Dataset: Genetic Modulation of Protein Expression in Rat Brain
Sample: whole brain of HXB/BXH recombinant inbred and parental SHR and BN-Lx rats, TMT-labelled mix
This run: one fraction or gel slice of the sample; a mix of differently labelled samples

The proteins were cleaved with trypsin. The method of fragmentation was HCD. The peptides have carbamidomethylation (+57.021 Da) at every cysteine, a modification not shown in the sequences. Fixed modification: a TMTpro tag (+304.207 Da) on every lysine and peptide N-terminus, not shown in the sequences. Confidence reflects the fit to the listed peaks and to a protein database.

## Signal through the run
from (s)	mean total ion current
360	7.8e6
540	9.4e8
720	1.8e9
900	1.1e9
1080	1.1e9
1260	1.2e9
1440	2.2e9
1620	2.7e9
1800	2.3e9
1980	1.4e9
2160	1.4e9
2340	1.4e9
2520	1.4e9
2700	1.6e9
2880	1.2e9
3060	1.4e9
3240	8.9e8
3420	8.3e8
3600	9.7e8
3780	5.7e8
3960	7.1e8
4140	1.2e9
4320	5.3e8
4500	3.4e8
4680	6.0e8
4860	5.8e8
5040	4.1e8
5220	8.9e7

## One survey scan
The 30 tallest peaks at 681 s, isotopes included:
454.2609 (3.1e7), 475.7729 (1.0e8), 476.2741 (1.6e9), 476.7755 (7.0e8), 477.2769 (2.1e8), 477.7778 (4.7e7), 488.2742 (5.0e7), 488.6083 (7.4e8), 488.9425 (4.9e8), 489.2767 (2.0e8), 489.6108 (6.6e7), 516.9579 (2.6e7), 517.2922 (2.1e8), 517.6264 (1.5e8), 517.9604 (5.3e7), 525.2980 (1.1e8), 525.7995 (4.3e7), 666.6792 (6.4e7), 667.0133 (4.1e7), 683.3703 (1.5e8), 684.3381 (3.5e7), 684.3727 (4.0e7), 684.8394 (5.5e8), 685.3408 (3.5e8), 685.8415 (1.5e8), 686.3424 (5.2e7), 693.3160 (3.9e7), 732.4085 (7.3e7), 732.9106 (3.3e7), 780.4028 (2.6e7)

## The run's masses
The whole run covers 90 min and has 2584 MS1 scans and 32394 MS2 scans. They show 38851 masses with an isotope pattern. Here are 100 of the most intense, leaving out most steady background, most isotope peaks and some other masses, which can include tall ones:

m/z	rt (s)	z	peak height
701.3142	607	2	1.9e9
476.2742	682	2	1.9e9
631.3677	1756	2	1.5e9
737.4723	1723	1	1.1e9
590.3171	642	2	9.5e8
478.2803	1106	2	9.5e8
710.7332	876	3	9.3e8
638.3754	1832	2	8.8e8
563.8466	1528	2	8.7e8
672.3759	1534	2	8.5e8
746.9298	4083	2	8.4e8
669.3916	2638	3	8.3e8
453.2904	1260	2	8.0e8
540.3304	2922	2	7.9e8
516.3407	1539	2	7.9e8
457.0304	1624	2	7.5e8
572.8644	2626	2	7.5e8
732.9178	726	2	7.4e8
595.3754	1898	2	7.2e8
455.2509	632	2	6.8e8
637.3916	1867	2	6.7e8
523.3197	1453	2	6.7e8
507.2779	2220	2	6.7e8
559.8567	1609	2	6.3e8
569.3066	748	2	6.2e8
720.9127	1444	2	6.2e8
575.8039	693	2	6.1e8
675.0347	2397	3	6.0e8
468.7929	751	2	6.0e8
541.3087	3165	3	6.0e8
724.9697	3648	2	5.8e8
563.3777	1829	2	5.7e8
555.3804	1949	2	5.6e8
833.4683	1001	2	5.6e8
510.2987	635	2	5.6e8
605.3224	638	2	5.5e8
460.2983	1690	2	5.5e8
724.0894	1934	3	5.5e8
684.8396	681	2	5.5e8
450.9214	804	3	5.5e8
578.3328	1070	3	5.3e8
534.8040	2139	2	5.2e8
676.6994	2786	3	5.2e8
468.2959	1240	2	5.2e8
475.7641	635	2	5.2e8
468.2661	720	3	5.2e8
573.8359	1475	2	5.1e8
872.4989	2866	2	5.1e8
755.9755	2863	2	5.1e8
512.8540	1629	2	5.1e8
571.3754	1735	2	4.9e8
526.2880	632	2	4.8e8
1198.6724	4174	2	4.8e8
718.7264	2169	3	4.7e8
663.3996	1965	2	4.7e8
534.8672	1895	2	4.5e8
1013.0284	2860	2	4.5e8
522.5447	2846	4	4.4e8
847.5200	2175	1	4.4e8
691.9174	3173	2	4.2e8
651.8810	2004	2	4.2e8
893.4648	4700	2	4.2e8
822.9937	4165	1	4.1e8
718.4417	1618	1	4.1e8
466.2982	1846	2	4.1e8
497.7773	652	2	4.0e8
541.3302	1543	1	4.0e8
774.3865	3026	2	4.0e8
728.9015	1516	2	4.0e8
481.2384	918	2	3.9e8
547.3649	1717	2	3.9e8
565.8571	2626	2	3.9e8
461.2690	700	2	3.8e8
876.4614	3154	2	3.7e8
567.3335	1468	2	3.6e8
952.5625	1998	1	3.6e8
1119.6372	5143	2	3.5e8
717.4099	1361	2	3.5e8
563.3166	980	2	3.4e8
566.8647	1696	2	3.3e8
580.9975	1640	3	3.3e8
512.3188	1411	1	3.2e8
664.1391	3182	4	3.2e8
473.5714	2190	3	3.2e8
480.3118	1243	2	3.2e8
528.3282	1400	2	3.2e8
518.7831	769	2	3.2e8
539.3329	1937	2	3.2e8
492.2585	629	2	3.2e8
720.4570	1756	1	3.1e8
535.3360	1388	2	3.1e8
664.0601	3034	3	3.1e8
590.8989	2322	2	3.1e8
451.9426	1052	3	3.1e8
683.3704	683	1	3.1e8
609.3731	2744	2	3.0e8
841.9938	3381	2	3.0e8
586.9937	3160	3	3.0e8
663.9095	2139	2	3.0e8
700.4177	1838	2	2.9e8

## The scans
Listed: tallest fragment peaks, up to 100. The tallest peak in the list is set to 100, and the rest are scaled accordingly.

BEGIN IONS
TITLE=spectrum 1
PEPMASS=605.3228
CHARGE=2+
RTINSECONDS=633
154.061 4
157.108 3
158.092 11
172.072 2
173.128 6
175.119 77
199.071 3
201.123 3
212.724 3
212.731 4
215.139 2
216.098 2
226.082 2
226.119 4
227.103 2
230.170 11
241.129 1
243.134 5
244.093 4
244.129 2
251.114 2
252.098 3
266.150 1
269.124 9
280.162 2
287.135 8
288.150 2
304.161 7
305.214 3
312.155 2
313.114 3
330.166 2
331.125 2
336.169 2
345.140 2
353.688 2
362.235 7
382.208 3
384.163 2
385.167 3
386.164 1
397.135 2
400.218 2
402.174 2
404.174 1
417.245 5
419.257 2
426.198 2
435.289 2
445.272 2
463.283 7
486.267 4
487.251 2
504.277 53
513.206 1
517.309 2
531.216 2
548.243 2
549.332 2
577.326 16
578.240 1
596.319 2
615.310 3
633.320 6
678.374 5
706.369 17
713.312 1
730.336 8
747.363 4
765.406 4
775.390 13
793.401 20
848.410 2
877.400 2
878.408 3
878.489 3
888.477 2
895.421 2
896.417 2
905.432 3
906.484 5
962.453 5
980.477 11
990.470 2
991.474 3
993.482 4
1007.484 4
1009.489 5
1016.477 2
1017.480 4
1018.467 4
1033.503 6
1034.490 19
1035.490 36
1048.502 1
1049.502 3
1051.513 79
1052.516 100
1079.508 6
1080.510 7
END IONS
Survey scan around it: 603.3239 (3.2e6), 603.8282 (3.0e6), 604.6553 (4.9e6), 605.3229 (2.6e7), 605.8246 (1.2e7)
Match: GTNESLER
Match probability: 0.99
Marked peaks:
* 157.108 = y1-H2O
* 158.092 = y1-NH3
* 175.119 = y1
* 244.129 = y4-NH3++
* 287.135 = y2-NH3
* 304.161 = y2
* 305.214 = intact tag
* 312.155 = int. ESL-H2O
* 313.114 = int. NES-H2O
* 330.166 = int. ESL
* 331.125 = int. NES
* 345.140 = int. TNE
* 362.235 = b1
* 400.218 = y3-NH3
* 417.245 = y3
* 435.289 = a2
* 445.272 = b2-H2O
* 463.283 = b2
* 486.267 = y4-H2O
* 487.251 = y4-NH3
* 504.277 = y4
* 549.332 = a3
* 577.326 = b3
* 596.319 = precursor-H2O++
* 615.310 = y5-H2O
* 633.320 = y5
* 678.374 = a4
* 706.369 = b4
* 730.336 = y6-NH3
* 747.363 = y6
* 765.406 = a5
* 775.390 = b5-H2O
* 793.401 = b5
* 848.410 = y7
* 878.489 = a6
* 888.477 = b6-H2O
* 906.484 = b6

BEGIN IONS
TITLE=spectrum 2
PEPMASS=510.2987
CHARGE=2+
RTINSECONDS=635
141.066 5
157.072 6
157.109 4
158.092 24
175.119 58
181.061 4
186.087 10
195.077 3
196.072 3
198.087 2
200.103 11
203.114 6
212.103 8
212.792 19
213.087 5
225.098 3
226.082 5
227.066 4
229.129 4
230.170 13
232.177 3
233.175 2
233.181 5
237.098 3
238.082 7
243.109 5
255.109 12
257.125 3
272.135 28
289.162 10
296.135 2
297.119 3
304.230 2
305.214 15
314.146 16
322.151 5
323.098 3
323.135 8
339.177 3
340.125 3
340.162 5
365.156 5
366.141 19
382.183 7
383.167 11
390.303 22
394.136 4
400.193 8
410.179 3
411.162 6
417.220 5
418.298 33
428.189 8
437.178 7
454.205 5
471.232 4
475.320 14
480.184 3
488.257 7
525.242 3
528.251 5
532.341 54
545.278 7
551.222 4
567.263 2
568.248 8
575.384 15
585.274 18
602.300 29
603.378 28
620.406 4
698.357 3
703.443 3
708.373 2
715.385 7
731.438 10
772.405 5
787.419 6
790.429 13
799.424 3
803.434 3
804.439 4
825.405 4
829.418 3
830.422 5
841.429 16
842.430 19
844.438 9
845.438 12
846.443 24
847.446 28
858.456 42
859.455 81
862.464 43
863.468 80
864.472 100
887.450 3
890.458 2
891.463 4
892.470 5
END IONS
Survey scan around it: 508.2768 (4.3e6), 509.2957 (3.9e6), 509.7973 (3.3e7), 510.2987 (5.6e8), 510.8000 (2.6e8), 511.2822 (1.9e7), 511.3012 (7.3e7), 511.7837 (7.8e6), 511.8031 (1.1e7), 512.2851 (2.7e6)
Match: IGGAQNR
Match probability: 0.99
Marked peaks:
* 157.109 = y1-H2O
* 158.092 = y1-NH3
* 175.119 = y1
* 186.087 = int. GGA
* 257.125 = int. GAQ
* 272.135 = y2-NH3
* 289.162 = y2
* 305.214 = intact tag
* 314.146 = int. AQN
* 390.303 = a1
* 400.193 = y3-NH3
* 417.220 = y3
* 418.298 = b1
* 471.232 = y4-NH3
* 475.320 = b2
* 488.257 = y4
* 528.251 = y5-NH3
* 532.341 = b3
* 545.278 = y5
* 575.384 = a4
* 585.274 = y6-NH3
* 602.300 = y6
* 603.378 = b4
* 703.443 = a5
* 731.438 = b5

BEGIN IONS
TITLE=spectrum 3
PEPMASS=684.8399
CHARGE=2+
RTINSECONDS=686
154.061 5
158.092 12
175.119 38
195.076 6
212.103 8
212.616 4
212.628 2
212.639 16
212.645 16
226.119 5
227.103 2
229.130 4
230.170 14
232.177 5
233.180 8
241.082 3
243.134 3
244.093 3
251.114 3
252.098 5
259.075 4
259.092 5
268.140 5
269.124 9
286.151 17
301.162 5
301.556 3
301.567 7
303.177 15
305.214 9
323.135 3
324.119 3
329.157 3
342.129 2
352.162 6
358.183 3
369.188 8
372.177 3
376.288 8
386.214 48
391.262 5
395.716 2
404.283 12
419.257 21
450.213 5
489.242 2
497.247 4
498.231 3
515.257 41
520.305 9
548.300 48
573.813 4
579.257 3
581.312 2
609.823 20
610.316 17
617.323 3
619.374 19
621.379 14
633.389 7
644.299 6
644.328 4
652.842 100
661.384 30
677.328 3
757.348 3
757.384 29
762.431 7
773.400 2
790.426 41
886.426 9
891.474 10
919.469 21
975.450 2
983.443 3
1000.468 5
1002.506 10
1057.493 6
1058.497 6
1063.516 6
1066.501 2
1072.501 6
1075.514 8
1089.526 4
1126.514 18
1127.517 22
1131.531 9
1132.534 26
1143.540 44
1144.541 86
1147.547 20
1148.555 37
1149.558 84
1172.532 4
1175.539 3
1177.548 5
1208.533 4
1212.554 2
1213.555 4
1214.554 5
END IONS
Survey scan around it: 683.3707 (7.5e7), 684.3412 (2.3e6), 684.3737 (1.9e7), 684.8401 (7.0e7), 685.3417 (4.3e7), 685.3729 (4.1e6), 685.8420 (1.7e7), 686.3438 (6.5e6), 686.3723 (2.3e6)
Match: NELEEM[Oxidation]QR
Match probability: 0.99
Marked peaks:
* 158.092 = y1-NH3
* 175.119 = y1
* 286.151 = y2-NH3
* 303.177 = y2
* 305.214 = intact tag
* 372.177 = int. ELE
* 386.214 = y3-CH4SO
* 391.262 = a1
* 419.257 = b1
* 450.213 = y3
* 515.257 = y4-CH4SO
* 520.305 = a2
* 548.300 = b2
* 579.257 = y4
* 633.389 = a3
* 644.299 = y5-CH4SO
* 652.842 = precursor-CH4SO++
* 661.384 = b3
* 757.384 = y6-CH4SO
* 762.431 = a4
* 773.400 = b4-NH3
* 790.426 = b4
* 886.426 = y7-CH4SO
* 891.474 = a5
* 919.469 = b5
* 1002.506 = b6-CH4SO
* 1066.501 = b6

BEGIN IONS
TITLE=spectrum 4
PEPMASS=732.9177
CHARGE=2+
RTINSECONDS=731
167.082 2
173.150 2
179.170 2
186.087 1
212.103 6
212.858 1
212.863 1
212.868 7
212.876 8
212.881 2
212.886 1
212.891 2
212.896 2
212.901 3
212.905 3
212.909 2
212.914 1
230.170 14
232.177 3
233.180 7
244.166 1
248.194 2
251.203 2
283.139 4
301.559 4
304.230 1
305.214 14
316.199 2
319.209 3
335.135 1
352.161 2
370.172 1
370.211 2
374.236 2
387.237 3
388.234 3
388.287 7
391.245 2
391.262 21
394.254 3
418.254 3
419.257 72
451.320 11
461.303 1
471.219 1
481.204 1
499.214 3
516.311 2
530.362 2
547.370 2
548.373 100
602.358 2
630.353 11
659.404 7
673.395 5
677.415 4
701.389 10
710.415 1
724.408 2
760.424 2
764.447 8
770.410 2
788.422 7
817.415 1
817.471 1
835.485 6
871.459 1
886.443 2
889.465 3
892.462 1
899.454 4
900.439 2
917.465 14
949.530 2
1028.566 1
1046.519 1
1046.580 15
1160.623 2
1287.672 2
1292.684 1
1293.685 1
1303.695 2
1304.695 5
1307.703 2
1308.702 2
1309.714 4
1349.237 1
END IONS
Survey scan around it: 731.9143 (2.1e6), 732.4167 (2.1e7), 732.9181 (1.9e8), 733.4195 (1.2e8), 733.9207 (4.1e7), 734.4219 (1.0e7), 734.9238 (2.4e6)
Match: NPNASEPK
Match probability: 0.99
Marked peaks:
* 186.087 = int. NA
* 212.103 = int. PN
* 283.139 = int. PNA
* 305.214 = intact tag
* 370.172 = int. PNAS
* 391.262 = a1
* 419.257 = b1
* 451.320 = y1
* 499.214 = int. PNASE
* 516.311 = b2
* 530.362 = y2-H2O
* 548.373 = y2
* 602.358 = a3
* 630.353 = b3
* 659.404 = y3-H2O
* 673.395 = a4
* 677.415 = y3
* 701.389 = b4
* 724.408 = precursor-NH3++
* 760.424 = a5
* 764.447 = y4
* 770.410 = b5-H2O
* 788.422 = b5
* 817.471 = y5-H2O
* 835.485 = y5
* 889.465 = a6
* 899.454 = b6-H2O
* 900.439 = b6-NH3
* 917.465 = b6
* 949.530 = y6
* 1028.566 = y7-H2O
* 1046.580 = y7

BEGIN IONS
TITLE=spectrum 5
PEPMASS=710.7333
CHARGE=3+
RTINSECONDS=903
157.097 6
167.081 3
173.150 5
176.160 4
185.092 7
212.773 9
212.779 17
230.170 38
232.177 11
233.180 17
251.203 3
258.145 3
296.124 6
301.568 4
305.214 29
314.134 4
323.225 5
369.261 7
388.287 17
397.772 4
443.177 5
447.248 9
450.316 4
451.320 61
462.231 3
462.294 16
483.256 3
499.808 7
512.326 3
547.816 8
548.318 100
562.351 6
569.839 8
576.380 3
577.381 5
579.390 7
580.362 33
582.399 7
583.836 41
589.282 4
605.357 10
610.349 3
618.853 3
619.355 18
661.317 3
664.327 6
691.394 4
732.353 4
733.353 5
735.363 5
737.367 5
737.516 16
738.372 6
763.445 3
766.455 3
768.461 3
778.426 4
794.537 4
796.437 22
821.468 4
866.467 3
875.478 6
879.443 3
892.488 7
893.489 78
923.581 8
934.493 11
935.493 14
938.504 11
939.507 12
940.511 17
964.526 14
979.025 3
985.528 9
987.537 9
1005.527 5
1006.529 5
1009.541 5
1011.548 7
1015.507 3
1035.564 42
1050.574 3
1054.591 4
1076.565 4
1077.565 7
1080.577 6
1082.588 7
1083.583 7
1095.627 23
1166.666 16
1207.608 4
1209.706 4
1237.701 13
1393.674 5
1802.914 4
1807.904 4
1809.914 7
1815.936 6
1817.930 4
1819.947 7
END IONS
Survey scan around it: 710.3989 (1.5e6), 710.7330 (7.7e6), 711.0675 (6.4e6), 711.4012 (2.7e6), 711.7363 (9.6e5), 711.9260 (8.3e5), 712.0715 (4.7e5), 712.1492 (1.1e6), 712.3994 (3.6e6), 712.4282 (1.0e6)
Match: KGEGDAAPSEEK
Match probability: 0.99
Marked peaks:
* 157.097 = int. PS-CO
* 167.081 = int. PS-H2O
* 185.092 = int. PS
* 296.124 = int. PSE-H2O
* 305.214 = intact tag
* 314.134 = int. PSE
* 369.261 = b1++
* 397.772 = b2++
* 443.177 = int. PSEE
* 447.248 = y5++
* 451.320 = y1
* 462.294 = b3++
* 548.318 = b5++
* 562.351 = y2-H2O
* 580.362 = y2
* 583.836 = b6++
* 610.349 = b7-H2O++
* 619.355 = b7++
* 691.394 = y3-H2O
* 737.516 = b1
* 778.426 = y4-H2O
* 794.537 = b2
* 796.437 = y4
* 875.478 = y5-H2O
* 893.489 = y5
* 923.581 = b3
* 964.526 = y6
* 1035.564 = y7
* 1095.627 = b5
* 1166.666 = b6
* 1207.608 = y9
* 1209.706 = a7
* 1237.701 = b7
* 1393.674 = y11

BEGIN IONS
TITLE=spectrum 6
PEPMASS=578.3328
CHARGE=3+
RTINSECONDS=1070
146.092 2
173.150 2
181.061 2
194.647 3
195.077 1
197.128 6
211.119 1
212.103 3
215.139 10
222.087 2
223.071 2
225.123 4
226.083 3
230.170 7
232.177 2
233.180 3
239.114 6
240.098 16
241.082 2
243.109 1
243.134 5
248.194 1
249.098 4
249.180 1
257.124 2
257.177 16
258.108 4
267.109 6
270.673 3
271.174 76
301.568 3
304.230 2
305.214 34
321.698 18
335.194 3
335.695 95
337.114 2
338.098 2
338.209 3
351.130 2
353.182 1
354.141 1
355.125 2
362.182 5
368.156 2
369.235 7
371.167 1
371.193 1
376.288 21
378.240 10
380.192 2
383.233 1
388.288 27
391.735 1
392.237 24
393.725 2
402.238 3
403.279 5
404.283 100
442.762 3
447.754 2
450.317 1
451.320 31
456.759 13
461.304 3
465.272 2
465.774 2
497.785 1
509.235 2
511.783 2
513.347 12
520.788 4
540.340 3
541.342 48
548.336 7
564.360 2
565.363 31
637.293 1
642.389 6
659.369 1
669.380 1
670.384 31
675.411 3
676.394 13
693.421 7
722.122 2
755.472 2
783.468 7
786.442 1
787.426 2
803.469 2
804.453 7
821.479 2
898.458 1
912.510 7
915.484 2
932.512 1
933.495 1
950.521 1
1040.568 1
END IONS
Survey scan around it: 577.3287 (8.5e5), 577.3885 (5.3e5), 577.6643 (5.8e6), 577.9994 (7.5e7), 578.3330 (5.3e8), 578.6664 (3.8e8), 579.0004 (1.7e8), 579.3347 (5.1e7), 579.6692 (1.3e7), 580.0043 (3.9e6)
Match: VHELEQQNK
Match probability: 0.99
Marked peaks:
* 215.139 = int. EL-CO
* 225.123 = int. EL-H2O
* 239.114 = int. HE-CO
* 240.098 = int. EQ-H2O
* 243.109 = int. QN
* 243.134 = int. EL
* 249.098 = int. HE-H2O
* 257.124 = int. QQ
* 258.108 = int. EQ
* 267.109 = int. HE
* 271.174 = b2++
* 305.214 = intact tag
* 335.695 = b3++
* 353.182 = int. LEQ-H2O
* 362.182 = int. HEL-H2O
* 371.167 = int. QQN
* 371.193 = int. LEQ
* 376.288 = a1
* 380.192 = int. HEL
* 383.233 = b4-H2O++
* 392.237 = b4++
* 404.283 = b1
* 447.754 = b5-H2O++
* 451.320 = y1
* 456.759 = b5++
* 509.235 = int. HELE
* 511.783 = b6-H2O++
* 513.347 = a2
* 520.788 = b6++
* 541.342 = b2
* 548.336 = y2-NH3
* 565.363 = y2
* 642.389 = a3
* 670.384 = b3
* 675.411 = y3-H2O
* 676.394 = y3-NH3
* 693.421 = y3
* 755.472 = a4
* 783.468 = b4
* 803.469 = y4-H2O
* 804.453 = y4-NH3
* 821.479 = y4
* 912.510 = b5
* 932.512 = y5-H2O
* 933.495 = y5-NH3
* 950.521 = y5
* 1040.568 = b6

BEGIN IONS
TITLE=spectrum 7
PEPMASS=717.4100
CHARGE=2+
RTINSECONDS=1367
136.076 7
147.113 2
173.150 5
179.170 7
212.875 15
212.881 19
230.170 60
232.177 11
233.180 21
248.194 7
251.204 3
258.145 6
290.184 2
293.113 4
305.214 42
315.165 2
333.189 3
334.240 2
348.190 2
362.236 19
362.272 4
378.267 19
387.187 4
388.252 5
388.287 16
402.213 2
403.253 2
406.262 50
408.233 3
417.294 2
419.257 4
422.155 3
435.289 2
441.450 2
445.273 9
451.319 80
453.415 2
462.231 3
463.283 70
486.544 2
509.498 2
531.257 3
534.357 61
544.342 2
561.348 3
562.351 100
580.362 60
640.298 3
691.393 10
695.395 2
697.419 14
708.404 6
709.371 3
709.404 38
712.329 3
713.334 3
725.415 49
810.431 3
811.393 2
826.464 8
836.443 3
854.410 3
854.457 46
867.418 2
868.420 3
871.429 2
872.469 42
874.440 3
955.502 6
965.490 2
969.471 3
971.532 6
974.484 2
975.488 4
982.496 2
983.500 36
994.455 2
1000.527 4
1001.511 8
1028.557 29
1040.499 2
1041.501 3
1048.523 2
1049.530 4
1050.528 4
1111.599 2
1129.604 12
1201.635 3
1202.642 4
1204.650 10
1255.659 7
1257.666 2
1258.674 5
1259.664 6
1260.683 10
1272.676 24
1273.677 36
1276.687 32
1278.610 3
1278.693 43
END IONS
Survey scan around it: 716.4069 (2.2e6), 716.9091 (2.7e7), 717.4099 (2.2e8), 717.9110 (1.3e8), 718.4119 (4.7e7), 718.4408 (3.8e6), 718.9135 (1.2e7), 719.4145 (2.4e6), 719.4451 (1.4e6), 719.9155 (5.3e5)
Match: TGVYEEK
Match probability: 0.99
Marked peaks:
* 136.076 = imm. Y
* 293.113 = int. YE
* 305.214 = intact tag
* 378.267 = a1
* 406.262 = b1
* 422.155 = int. YEE
* 435.289 = a2
* 445.273 = b2-H2O
* 451.319 = y1
* 463.283 = b2
* 534.357 = a3
* 544.342 = b3-H2O
* 562.351 = b3
* 580.362 = y2
* 691.393 = y3-H2O
* 697.419 = a4
* 708.404 = precursor-H2O++
* 709.404 = y3
* 725.415 = b4
* 826.464 = a5
* 836.443 = b5-H2O
* 854.457 = b5
* 872.469 = y4
* 955.502 = a6
* 965.490 = b6-H2O
* 971.532 = y5
* 983.500 = b6
* 1028.557 = y6

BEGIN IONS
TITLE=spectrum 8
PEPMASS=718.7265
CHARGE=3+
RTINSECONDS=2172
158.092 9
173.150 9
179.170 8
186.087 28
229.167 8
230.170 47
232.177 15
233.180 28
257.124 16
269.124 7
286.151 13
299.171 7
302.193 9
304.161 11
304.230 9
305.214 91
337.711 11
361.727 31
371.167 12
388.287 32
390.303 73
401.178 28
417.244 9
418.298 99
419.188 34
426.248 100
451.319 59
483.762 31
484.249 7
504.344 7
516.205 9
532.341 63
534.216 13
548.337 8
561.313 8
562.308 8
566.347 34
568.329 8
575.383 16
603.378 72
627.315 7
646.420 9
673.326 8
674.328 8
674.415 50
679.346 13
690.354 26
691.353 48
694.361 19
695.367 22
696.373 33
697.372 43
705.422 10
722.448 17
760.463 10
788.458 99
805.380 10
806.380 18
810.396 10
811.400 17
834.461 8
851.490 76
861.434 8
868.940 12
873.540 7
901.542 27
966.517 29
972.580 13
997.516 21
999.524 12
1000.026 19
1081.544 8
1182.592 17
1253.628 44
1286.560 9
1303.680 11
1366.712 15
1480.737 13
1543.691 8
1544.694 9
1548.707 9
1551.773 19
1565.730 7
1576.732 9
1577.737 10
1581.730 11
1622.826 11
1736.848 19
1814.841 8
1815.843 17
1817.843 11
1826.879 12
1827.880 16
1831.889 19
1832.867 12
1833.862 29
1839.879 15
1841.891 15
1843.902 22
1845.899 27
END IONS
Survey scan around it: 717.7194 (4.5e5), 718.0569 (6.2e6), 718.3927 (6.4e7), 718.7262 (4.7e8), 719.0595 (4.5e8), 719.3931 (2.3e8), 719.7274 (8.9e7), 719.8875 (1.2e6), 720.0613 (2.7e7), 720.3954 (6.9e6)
Match: INAANIATDDERDK
Match probability: 0.99
Marked peaks:
* 158.092 = int. NA-CO
* 186.087 = int. NA
* 257.124 = int. NAA
* 286.151 = int. ER
* 299.171 = int. ANI
* 305.214 = intact tag
* 361.727 = y3++
* 371.167 = int. NAAN
* 390.303 = a1
* 401.178 = int. DER
* 417.244 = y4-H2O++
* 418.298 = b1
* 426.248 = y4++
* 451.319 = y1
* 483.762 = y5++
* 504.344 = a2
* 516.205 = int. DDER
* 532.341 = b2
* 548.337 = y2-H2O
* 566.347 = y2
* 575.383 = a3
* 603.378 = b3
* 627.315 = y8++
* 646.420 = a4
* 674.415 = b4
* 705.422 = y3-NH3
* 722.448 = y3
* 760.463 = a5
* 788.458 = b5
* 834.461 = y4-NH3
* 851.490 = y4
* 868.940 = y13++
* 901.542 = b6
* 966.517 = y5
* 972.580 = b7
* 1081.544 = y6
* 1182.592 = y7
* 1253.628 = y8
* 1303.680 = b10
* 1366.712 = y9
* 1622.826 = y12

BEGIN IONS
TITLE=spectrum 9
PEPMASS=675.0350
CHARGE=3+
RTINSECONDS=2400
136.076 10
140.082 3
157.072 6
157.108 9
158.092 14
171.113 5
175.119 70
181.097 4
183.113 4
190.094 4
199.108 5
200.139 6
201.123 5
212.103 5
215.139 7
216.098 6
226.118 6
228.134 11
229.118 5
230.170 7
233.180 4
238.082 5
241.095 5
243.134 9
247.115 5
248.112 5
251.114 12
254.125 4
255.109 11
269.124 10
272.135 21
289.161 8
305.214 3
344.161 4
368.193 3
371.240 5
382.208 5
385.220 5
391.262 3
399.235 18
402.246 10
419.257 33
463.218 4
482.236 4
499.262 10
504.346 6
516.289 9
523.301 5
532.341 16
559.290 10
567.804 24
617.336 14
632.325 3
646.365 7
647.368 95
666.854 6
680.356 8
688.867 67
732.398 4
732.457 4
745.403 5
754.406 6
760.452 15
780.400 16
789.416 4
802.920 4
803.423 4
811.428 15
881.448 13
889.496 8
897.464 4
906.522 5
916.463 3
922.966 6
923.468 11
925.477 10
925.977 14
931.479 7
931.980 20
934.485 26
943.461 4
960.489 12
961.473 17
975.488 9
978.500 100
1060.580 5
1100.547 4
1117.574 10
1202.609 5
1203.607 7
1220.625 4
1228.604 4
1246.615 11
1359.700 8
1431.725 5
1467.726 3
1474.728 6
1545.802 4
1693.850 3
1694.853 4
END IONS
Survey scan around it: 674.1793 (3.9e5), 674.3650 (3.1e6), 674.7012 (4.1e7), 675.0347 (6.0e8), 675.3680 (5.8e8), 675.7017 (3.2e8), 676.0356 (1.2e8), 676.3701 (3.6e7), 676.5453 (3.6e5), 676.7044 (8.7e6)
Match: NLDIERPTYTNLNR
Match probability: 0.99
Marked peaks:
* 136.076 = imm. Y
* 157.108 = y1-H2O
* 158.092 = y1-NH3
* 171.113 = int. PT-CO
* 175.119 = y1
* 181.097 = int. PT-H2O
* 199.108 = int. PT
* 200.139 = int. NL-CO
* 201.123 = int. LD-CO
* 215.139 = int. IE-CO
* 216.098 = int. TN
* 228.134 = int. NL
* 229.118 = int. LD
* 243.134 = int. IE
* 272.135 = y2-NH3
* 289.161 = y2
* 305.214 = intact tag
* 385.220 = y3-NH3
* 391.262 = a1
* 399.235 = int. IER
* 402.246 = y3
* 419.257 = b1
* 463.218 = int. PTYT
* 499.262 = y4-NH3
* 504.346 = a2
* 516.289 = y4
* 523.301 = b6++
* 532.341 = b2
* 559.290 = y9-NH3++
* 567.804 = y9++
* 617.336 = y5
* 632.325 = y10++
* 647.368 = b3
* 680.356 = y11-NH3++
* 688.867 = y11++
* 732.457 = a4
* 745.403 = b10-H2O++
* 754.406 = b10++
* 760.452 = b4
* 780.400 = y6
* 802.920 = y13++
* 803.423 = y13++ iso1
* 811.428 = b11++
* 881.448 = y7
* 889.496 = b5
* 960.489 = y8-H2O
* 961.473 = y8-NH3
* 978.500 = y8
* 1117.574 = y9-NH3
* 1246.615 = y10-NH3
* 1359.700 = y11-NH3
* 1474.728 = y12-NH3

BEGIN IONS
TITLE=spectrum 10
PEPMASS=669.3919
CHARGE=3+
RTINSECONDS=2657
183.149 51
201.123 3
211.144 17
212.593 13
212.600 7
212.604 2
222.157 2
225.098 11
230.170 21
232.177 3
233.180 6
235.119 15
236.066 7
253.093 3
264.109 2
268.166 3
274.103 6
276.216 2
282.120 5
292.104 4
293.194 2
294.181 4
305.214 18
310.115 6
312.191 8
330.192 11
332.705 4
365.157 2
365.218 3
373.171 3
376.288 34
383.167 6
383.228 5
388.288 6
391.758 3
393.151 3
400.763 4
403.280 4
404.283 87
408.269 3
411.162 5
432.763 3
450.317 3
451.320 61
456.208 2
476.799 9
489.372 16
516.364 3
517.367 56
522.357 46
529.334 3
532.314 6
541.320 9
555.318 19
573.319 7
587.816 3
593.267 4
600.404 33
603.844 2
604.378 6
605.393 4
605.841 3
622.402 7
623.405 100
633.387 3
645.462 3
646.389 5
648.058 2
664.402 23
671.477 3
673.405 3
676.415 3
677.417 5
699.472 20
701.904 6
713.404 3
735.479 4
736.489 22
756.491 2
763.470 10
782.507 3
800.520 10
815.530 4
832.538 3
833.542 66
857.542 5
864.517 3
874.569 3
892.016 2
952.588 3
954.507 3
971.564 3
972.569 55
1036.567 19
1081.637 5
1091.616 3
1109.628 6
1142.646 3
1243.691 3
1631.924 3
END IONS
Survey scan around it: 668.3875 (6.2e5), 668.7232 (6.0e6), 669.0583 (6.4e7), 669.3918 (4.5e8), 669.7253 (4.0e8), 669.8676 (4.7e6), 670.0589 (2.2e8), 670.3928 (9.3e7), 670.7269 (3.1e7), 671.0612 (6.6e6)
Match: VIM[Oxidation]VTGDHPITAK
Match probability: 0.99
Marked peaks:
* 183.149 = int. PI-CO
* 201.123 = int. VT
* 211.144 = int. PI
* 225.098 = int. DH-CO
* 235.119 = int. HP
* 253.093 = int. DH
* 274.103 = int. TGD
* 294.181 = int. PIT-H2O
* 305.214 = intact tag
* 310.115 = int. GDH
* 312.191 = int. PIT
* 373.171 = int. VTGD
* 376.288 = a1
* 383.228 = int. PITA
* 404.283 = b1
* 408.269 = y5-H2O++
* 411.162 = int. TGDH
* 451.320 = y1
* 476.799 = y6-H2O++
* 489.372 = a2
* 517.367 = b2
* 522.357 = y2
* 600.404 = b3-CH4SO
* 605.393 = y3-H2O
* 623.405 = y3
* 646.389 = b3-H2O
* 648.058 = precursor-CH4SO+++
* 664.402 = b3
* 699.472 = b4-CH4SO
* 735.479 = a4
* 736.489 = y4
* 763.470 = b4
* 800.520 = b5-CH4SO
* 815.530 = y5-H2O
* 833.542 = y5
* 857.542 = b6-CH4SO
* 864.517 = b5
* 952.588 = y6-H2O
* 972.569 = b7-CH4SO
* 1036.567 = b7
* 1109.628 = b8-CH4SO
* 1142.646 = y8
* 1243.691 = y9

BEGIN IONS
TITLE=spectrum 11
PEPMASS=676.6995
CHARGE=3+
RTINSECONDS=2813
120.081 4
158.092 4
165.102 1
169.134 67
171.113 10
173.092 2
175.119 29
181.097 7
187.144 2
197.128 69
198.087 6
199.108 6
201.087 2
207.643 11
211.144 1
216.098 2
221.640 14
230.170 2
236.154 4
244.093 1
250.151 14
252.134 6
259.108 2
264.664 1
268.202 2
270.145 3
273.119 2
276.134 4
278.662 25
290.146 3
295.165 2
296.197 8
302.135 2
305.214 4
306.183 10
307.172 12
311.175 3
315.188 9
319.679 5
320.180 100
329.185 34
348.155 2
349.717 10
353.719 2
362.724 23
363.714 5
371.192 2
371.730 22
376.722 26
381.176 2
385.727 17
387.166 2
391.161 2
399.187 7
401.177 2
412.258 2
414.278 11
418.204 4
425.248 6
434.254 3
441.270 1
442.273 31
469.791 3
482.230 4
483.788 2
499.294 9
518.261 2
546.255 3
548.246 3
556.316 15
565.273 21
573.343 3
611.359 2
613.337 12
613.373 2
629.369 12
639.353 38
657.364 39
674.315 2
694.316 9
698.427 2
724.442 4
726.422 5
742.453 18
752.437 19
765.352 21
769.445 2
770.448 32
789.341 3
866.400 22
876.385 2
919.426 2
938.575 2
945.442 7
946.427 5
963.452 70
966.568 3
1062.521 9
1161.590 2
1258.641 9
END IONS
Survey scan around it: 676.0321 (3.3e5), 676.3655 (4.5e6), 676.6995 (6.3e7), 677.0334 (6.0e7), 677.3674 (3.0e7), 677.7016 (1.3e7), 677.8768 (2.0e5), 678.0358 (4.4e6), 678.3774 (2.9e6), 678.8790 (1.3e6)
Match: HGGTIPVVPTAEFQDR
Match probability: 0.99
Marked peaks:
* 120.081 = imm. F
* 158.092 = y1-NH3
* 169.134 = int. PV-CO
* 171.113 = int. PT-CO
* 173.092 = int. TA
* 175.119 = y1
* 181.097 = int. PT-H2O
* 197.128 = int. PV
* 198.087 = int. GGT-H2O
* 199.108 = int. PT
* 201.087 = int. AE
* 211.144 = int. IP
* 216.098 = int. GGT
* 221.640 = b1++
* 244.093 = int. QD
* 250.151 = b2++
* 252.134 = int. PTA-H2O
* 270.145 = int. PTA
* 273.119 = y2-NH3
* 276.134 = int. FQ
* 278.662 = b3++
* 290.146 = y2
* 296.197 = int. PVV
* 302.135 = int. TAE
* 305.214 = intact tag
* 320.180 = b4-H2O++
* 329.185 = b4++
* 348.155 = int. AEF
* 376.722 = b5-H2O++
* 385.727 = b5++
* 391.161 = int. FQD
* 399.187 = int. PTAE
* 401.177 = y3-NH3
* 414.278 = a1
* 418.204 = y3
* 425.248 = b6-H2O++
* 434.254 = b6++
* 442.273 = b1
* 482.230 = y8++
* 483.788 = b7++
* 499.294 = b2
* 546.255 = int. PTAEF
* 548.246 = y4-NH3
* 556.316 = b3
* 565.273 = y4
* 629.369 = a4
* 639.353 = b4-H2O
* 657.364 = b4
* 674.315 = int. PTAEFQ
* 694.316 = y5
* 742.453 = a5
* 752.437 = b5-H2O
* 765.352 = y6
* 770.448 = b5
* 866.400 = y7
* 938.575 = a7
* 945.442 = y8-H2O
* 946.427 = y8-NH3
* 963.452 = y8
* 966.568 = b7
* 1062.521 = y9
* 1161.590 = y10
* 1258.641 = y11

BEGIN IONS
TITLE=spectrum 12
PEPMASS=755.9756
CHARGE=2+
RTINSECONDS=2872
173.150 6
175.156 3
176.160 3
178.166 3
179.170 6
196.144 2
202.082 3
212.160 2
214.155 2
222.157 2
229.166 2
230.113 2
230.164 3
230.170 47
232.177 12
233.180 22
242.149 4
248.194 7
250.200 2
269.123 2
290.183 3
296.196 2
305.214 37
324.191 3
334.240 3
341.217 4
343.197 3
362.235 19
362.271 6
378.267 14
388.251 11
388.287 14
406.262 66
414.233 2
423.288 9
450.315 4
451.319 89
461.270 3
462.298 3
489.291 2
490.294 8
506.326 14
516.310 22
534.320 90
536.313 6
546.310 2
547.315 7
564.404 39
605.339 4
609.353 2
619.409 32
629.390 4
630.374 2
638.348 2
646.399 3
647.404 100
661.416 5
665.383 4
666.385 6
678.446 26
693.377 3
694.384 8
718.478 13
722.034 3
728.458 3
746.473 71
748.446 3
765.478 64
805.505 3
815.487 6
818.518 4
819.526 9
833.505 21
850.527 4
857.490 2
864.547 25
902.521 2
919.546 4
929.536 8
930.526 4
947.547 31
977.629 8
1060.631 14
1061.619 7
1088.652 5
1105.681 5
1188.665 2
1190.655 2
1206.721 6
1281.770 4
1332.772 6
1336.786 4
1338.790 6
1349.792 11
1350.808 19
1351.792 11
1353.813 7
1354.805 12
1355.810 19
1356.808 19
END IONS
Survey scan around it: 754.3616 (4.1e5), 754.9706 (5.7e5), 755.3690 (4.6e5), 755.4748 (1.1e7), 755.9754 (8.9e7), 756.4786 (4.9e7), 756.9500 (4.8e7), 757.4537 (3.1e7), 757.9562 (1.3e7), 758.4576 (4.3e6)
Match: TQLVSNLK
Match probability: 0.99
Marked peaks:
* 202.082 = int. SN
* 214.155 = int. QL-CO
* 242.149 = int. QL
* 305.214 = intact tag
* 341.217 = int. QLV
* 378.267 = a1
* 406.262 = b1
* 414.233 = int. LVSN
* 451.319 = y1
* 506.326 = a2
* 516.310 = b2-H2O
* 534.320 = b2
* 564.404 = y2
* 619.409 = a3
* 629.390 = b3-H2O
* 630.374 = b3-NH3
* 647.404 = b3
* 661.416 = y3-NH3
* 678.446 = y3
* 718.478 = a4
* 728.458 = b4-H2O
* 746.473 = b4
* 748.446 = y4-NH3
* 765.478 = y4
* 805.505 = a5
* 815.487 = b5-H2O
* 833.505 = b5
* 864.547 = y5
* 919.546 = a6
* 929.536 = b6-H2O
* 930.526 = b6-NH3
* 947.547 = b6
* 977.629 = y6
* 1060.631 = b7
* 1105.681 = y7
Likely co-fragmented peptide: GGAGFPTGLK (2+), giving b3 490.294, b4 547.315, b5 694.384, y5 819.526

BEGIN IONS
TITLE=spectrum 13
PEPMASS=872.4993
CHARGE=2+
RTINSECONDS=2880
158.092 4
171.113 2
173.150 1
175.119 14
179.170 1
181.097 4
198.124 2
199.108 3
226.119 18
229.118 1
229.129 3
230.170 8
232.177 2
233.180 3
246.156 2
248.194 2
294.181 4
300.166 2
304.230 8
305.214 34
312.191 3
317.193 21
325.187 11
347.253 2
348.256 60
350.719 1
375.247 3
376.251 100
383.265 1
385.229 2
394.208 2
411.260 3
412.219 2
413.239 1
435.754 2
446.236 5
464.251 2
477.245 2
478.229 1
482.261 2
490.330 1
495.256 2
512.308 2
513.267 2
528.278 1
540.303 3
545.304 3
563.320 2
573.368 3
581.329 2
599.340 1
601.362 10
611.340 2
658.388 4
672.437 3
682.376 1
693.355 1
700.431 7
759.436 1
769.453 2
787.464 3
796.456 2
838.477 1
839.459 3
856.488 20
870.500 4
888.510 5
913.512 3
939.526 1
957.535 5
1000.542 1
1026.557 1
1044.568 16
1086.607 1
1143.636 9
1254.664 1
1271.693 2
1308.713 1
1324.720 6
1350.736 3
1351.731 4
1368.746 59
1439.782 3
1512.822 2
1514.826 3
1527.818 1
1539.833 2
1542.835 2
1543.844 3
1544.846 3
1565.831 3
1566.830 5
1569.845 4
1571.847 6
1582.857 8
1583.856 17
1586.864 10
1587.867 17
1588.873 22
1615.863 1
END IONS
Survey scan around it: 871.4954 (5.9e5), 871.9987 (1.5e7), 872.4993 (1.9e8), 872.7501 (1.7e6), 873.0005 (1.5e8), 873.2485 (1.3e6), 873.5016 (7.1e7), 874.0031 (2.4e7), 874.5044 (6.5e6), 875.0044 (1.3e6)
Match: APQVSTPTLVEAAR
Match probability: 0.99
Marked peaks:
* 158.092 = y1-NH3
* 171.113 = int. TP-CO
* 175.119 = y1
* 181.097 = int. TP-H2O
* 198.124 = int. PQ-CO
* 199.108 = int. TP
* 226.119 = int. PQ
* 229.118 = int. VE
* 229.129 = y2-NH3
* 246.156 = y2
* 294.181 = int. PTL-H2O
* 300.166 = y3-NH3
* 305.214 = intact tag
* 312.191 = int. PTL
* 317.193 = y3
* 325.187 = int. PQV
* 348.256 = a1
* 376.251 = b1
* 411.260 = int. PTLV
* 412.219 = int. PQVS
* 413.239 = int. TPTL
* 446.236 = y4
* 513.267 = int. PQVST
* 528.278 = y5-NH3
* 540.303 = int. PTLVE
* 545.304 = y5
* 563.320 = y11-H2O++
* 573.368 = a3
* 601.362 = b3
* 611.340 = int. PTLVEA
* 658.388 = y6
* 672.437 = a4
* 700.431 = b4
* 759.436 = y7
* 769.453 = b5-H2O
* 787.464 = b5
* 838.477 = y8-H2O
* 839.459 = y8-NH3
* 856.488 = y8
* 870.500 = b6-H2O
* 888.510 = b6
* 939.526 = y9-H2O
* 957.535 = y9
* 1026.557 = y10-H2O
* 1044.568 = y10
* 1086.607 = b8
* 1143.636 = y11
* 1254.664 = y12-NH3
* 1271.693 = y12
* 1350.736 = y13-H2O
* 1351.731 = y13-NH3
* 1368.746 = y13

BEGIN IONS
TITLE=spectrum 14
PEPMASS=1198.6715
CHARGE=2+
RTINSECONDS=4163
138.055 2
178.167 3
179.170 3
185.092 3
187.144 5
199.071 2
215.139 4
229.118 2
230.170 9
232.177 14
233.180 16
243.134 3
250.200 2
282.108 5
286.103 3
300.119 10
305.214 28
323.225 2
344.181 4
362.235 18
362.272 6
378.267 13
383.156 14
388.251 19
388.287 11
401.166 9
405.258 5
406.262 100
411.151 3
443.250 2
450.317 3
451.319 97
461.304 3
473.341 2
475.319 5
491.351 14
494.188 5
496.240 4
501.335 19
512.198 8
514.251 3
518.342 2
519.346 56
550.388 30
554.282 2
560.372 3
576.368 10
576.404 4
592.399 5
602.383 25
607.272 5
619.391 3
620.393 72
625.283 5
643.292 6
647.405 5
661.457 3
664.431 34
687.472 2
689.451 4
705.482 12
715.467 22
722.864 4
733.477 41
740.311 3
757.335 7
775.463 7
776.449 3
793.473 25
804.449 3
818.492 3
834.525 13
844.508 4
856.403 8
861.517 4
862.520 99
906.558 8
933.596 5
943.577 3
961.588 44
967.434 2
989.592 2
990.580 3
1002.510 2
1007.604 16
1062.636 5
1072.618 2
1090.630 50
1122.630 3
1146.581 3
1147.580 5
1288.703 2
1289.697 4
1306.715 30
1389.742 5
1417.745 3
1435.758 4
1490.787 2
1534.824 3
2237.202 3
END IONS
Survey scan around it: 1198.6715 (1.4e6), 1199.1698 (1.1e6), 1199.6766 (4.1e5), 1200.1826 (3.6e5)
Match: TITLEVEPSDTIENVK
Match probability: 0.99
Marked peaks:
* 185.092 = int. PS
* 187.144 = int. IT-CO
* 215.139 = int. IT
* 229.118 = int. EV
* 243.134 = int. LE
* 282.108 = int. PSD-H2O
* 300.119 = int. PSD
* 305.214 = intact tag
* 344.181 = int. TLE
* 378.267 = a1
* 401.166 = int. PSDT
* 406.262 = b1
* 443.250 = int. TLEV
* 451.319 = y1
* 491.351 = a2
* 501.335 = b2-H2O
* 514.251 = int. PSDTI
* 519.346 = b2
* 550.388 = y2
* 592.399 = a3
* 602.383 = b3-H2O
* 620.393 = b3
* 643.292 = int. PSDTIE
* 647.405 = y3-NH3
* 664.431 = y3
* 705.482 = a4
* 715.467 = b4-H2O
* 733.477 = b4
* 775.463 = y4-H2O
* 776.449 = y4-NH3
* 793.473 = y4
* 834.525 = a5
* 844.508 = b5-H2O
* 862.520 = b5
* 906.558 = y5
* 933.596 = a6
* 943.577 = b6-H2O
* 961.588 = b6
* 989.592 = y6-H2O
* 990.580 = y6-NH3
* 1007.604 = y6
* 1062.636 = a7
* 1072.618 = b7-H2O
* 1090.630 = b7
* 1122.630 = y7
* 1288.703 = y9-H2O
* 1289.697 = y9-NH3
* 1306.715 = y9
* 1389.742 = b10
* 1417.745 = y10-H2O
* 1435.758 = y10
* 1490.787 = b11
* 1534.824 = y11

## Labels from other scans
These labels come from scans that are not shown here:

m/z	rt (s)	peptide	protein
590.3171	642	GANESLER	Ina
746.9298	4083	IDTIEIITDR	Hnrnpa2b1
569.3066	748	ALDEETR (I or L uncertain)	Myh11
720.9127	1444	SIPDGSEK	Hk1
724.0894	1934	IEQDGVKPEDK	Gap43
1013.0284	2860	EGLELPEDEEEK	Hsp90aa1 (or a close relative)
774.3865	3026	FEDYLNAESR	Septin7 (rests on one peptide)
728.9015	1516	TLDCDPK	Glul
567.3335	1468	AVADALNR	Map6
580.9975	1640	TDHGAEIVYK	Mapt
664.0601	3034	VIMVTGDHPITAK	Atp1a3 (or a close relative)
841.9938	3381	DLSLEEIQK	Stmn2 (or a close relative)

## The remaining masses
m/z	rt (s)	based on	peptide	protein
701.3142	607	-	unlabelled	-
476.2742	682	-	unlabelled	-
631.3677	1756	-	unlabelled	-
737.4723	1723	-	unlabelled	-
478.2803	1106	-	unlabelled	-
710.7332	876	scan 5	KGEGDAAPSEEK	Gap43
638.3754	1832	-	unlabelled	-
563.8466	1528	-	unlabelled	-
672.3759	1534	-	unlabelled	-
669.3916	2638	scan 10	VIM[Oxidation]VTGDHPITAK	Atp1a3 (or a close relative)
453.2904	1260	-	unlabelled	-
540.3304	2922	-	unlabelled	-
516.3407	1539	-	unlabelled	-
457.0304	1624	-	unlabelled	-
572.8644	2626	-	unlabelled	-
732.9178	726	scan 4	NPNASEPK	Atp1a1
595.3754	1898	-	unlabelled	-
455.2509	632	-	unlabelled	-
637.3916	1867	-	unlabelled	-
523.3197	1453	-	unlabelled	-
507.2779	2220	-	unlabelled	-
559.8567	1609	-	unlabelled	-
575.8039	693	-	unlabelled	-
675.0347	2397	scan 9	NLDIERPTYTNLNR	Tuba1a (or a close relative)
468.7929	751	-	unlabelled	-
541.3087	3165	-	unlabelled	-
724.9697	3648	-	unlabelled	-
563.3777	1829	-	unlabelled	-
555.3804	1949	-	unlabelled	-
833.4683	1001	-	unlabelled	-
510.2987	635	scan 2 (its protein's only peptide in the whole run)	IGGAQNR	Mif (rests on one peptide)
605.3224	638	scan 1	GTNESLER	Vim (or a close relative)
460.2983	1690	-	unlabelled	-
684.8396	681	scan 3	NELEEM[Oxidation]QR	Snap25
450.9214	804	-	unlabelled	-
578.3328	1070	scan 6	VHELEQQNK	Nefl
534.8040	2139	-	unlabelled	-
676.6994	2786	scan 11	HGGTIPVVPTAEFQDR	Glud1
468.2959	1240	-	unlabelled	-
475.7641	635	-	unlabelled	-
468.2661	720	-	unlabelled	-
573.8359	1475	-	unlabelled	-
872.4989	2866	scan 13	APQVSTPTLVEAAR	Alb
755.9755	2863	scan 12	TQLVSNLK	Got2
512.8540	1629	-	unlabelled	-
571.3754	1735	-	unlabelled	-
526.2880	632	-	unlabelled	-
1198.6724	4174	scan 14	TITLEVEPSDTIENVK	Uba52 (or a close relative)
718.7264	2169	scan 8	INAANIATDDERDK	Atp1b2
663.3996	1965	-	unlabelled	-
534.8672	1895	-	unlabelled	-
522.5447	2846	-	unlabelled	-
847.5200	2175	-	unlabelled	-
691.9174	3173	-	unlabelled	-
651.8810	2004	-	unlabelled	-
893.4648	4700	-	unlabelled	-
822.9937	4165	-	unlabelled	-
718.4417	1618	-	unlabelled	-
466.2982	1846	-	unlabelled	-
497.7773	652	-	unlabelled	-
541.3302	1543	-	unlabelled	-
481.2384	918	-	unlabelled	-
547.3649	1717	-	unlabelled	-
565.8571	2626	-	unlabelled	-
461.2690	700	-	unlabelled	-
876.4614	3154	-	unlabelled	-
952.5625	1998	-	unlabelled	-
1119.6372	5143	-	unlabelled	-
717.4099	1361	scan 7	TGVYEEK	Canx
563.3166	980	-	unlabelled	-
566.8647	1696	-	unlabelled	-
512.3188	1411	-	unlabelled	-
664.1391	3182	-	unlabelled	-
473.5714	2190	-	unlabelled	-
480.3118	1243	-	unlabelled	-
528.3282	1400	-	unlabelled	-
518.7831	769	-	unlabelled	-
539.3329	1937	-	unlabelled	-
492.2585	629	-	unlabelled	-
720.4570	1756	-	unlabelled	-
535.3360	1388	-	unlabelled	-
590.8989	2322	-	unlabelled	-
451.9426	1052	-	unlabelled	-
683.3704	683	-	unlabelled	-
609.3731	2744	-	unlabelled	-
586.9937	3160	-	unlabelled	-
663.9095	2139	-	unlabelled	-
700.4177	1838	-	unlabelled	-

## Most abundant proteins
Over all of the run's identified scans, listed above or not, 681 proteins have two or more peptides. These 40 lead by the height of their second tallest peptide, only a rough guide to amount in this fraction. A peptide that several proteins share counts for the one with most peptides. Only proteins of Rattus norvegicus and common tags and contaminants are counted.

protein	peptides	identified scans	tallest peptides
Neuromodulin (Gap43, P07936)	4	19	9.3e8 5.5e8 1.2e8
Fructose-bisphosphate aldolase C (Aldoc, P09117)	6	21	3.5e8 2.6e8 1.7e8
Glyceraldehyde-3-phosphate dehydrogenase (Gapdh, P04797)	4	17	2.7e8 2.1e8 3.1e6
Phosphoglycerate mutase 1 (Pgam1, P25113)	4	15	7.9e8 2.0e8 5.4e7
V-type proton ATPase 116 kDa subunit a 1 (Atp6v0a1, P25286)	7	22	2.4e8 1.9e8 1.8e7
Fructose-bisphosphate aldolase A (Aldoa, P05065)	3	6	1.9e8 1.8e8 7.6e5
Tubulin alpha-1A chain (Tuba1a, P68370) (or a close relative)	7	28	6.0e8 1.7e8 1.3e7
Neural cell adhesion molecule 1 (Ncam1, P13596)	7	28	2.2e8 1.6e8 9.8e7
Spectrin alpha chain, non-erythrocytic 1 (Sptan1, P16086)	16	35	3.2e8 1.5e8 7.2e7
Ubiquitin-ribosomal protein eL40 fusion protein (Uba52, P62986) (or a close relative)	3	32	4.8e8 1.4e8 2.7e6
Albumin (Alb, P02770)	9	18	5.1e8 1.3e8 7.7e7
Glutamate dehydrogenase 1, mitochondrial (Glud1, P10860)	5	22	5.2e8 1.2e8 3.4e7
Band 4.1-like protein 1 (Epb41l1, Q9WTP0)	7	16	1.3e8 1.2e8 1.1e7
Alpha-internexin (Ina, P23565)	7	12	9.5e8 1.2e8 2.6e7
Prohibitin 1 (Phb1, P67779)	3	6	1.6e8 1.2e8 6.4e6
Aspartate aminotransferase, mitochondrial (Got2, P00507)	6	13	5.1e8 1.1e8 1.9e7
Stress-70 protein, mitochondrial (Hspa9, P48721)	6	16	2.6e8 1.0e8 6.0e7
Transketolase (Tkt, P50137)	4	14	1.1e8 1.0e8 5.9e7
Sodium/potassium-transporting ATPase subunit alpha-3 (Atp1a3, P06687)	11	68	8.3e8 9.7e7 8.5e7
Calmodulin-1 (Calm1, P0DP29)	3	6	1.1e8 9.3e7 1.0e6
Vesicle-fusing ATPase (Nsf, Q9QUL6)	3	14	1.7e8 8.9e7 2.5e7
Cytoplasmic dynein 1 heavy chain 1 (Dync1h1, P38650)	18	30	9.6e7 8.4e7 1.6e7
Synaptojanin-1 (Synj1, Q62910)	3	9	1.1e8 8.4e7 4.7e7
Microtubule-associated protein 1A (Map1a, P34926)	8	11	1.9e8 8.2e7 1.4e7
Syntaxin-binding protein 1 (Stxbp1, P61765)	6	24	8.0e7 8.0e7 7.9e7
Actin, cytoplasmic 1 (Actb, P60711)	11	35	4.6e8 7.2e7 4.4e7
Heat shock protein HSP 90-alpha (Hsp90aa1, P82995)	5	27	4.5e8 7.2e7 6.5e7
Stathmin-2 (Stmn2, P21818)	3	9	3.0e8 7.2e7 1.2e7
Calcium/calmodulin-dependent protein kinase type II subunit alpha (Camk2a, P11275)	5	12	7.7e7 6.8e7 4.7e6
AP-2 complex subunit alpha (Ap2a1, A0A8I6A4J2)	3	5	9.8e7 6.8e7 7.4e6
Heat shock cognate 71 kDa protein (Hspa8, P63018)	8	17	9.8e7 6.7e7 3.1e6
Tubulin beta-3 chain (Tubb3, Q4QRB4)	10	44	1.9e8 6.6e7 3.8e7
Excitatory amino acid transporter 2 (Slc1a2, P31596)	4	17	2.0e8 6.6e7 5.3e6
Vimentin (Vim, P31000)	5	7	5.5e8 6.6e7 2.0e6
Myosin-10 (Myh10, Q9JLT0)	9	16	7.2e7 6.3e7 2.9e7
V-type proton ATPase subunit H (Atp6v1h, A0A8I5ZWI2)	4	9	1.2e8 6.3e7 6.0e7
Protein phosphatase 3 catalytic subunit alpha (Ppp3ca, P63329)	7	24	2.3e8 5.2e7 3.5e6
Pyruvate kinase PKM (Pkm, P11980)	10	15	1.1e8 5.1e7 1.6e7
Pyruvate dehydrogenase E1 component subunit alpha, somatic form, mitochondrial (Pdha1, P26284)	4	10	8.0e8 4.9e7 3.3e7
Alpha-enolase (Eno1, P04764)	3	10	5.3e7 4.6e7 6.4e6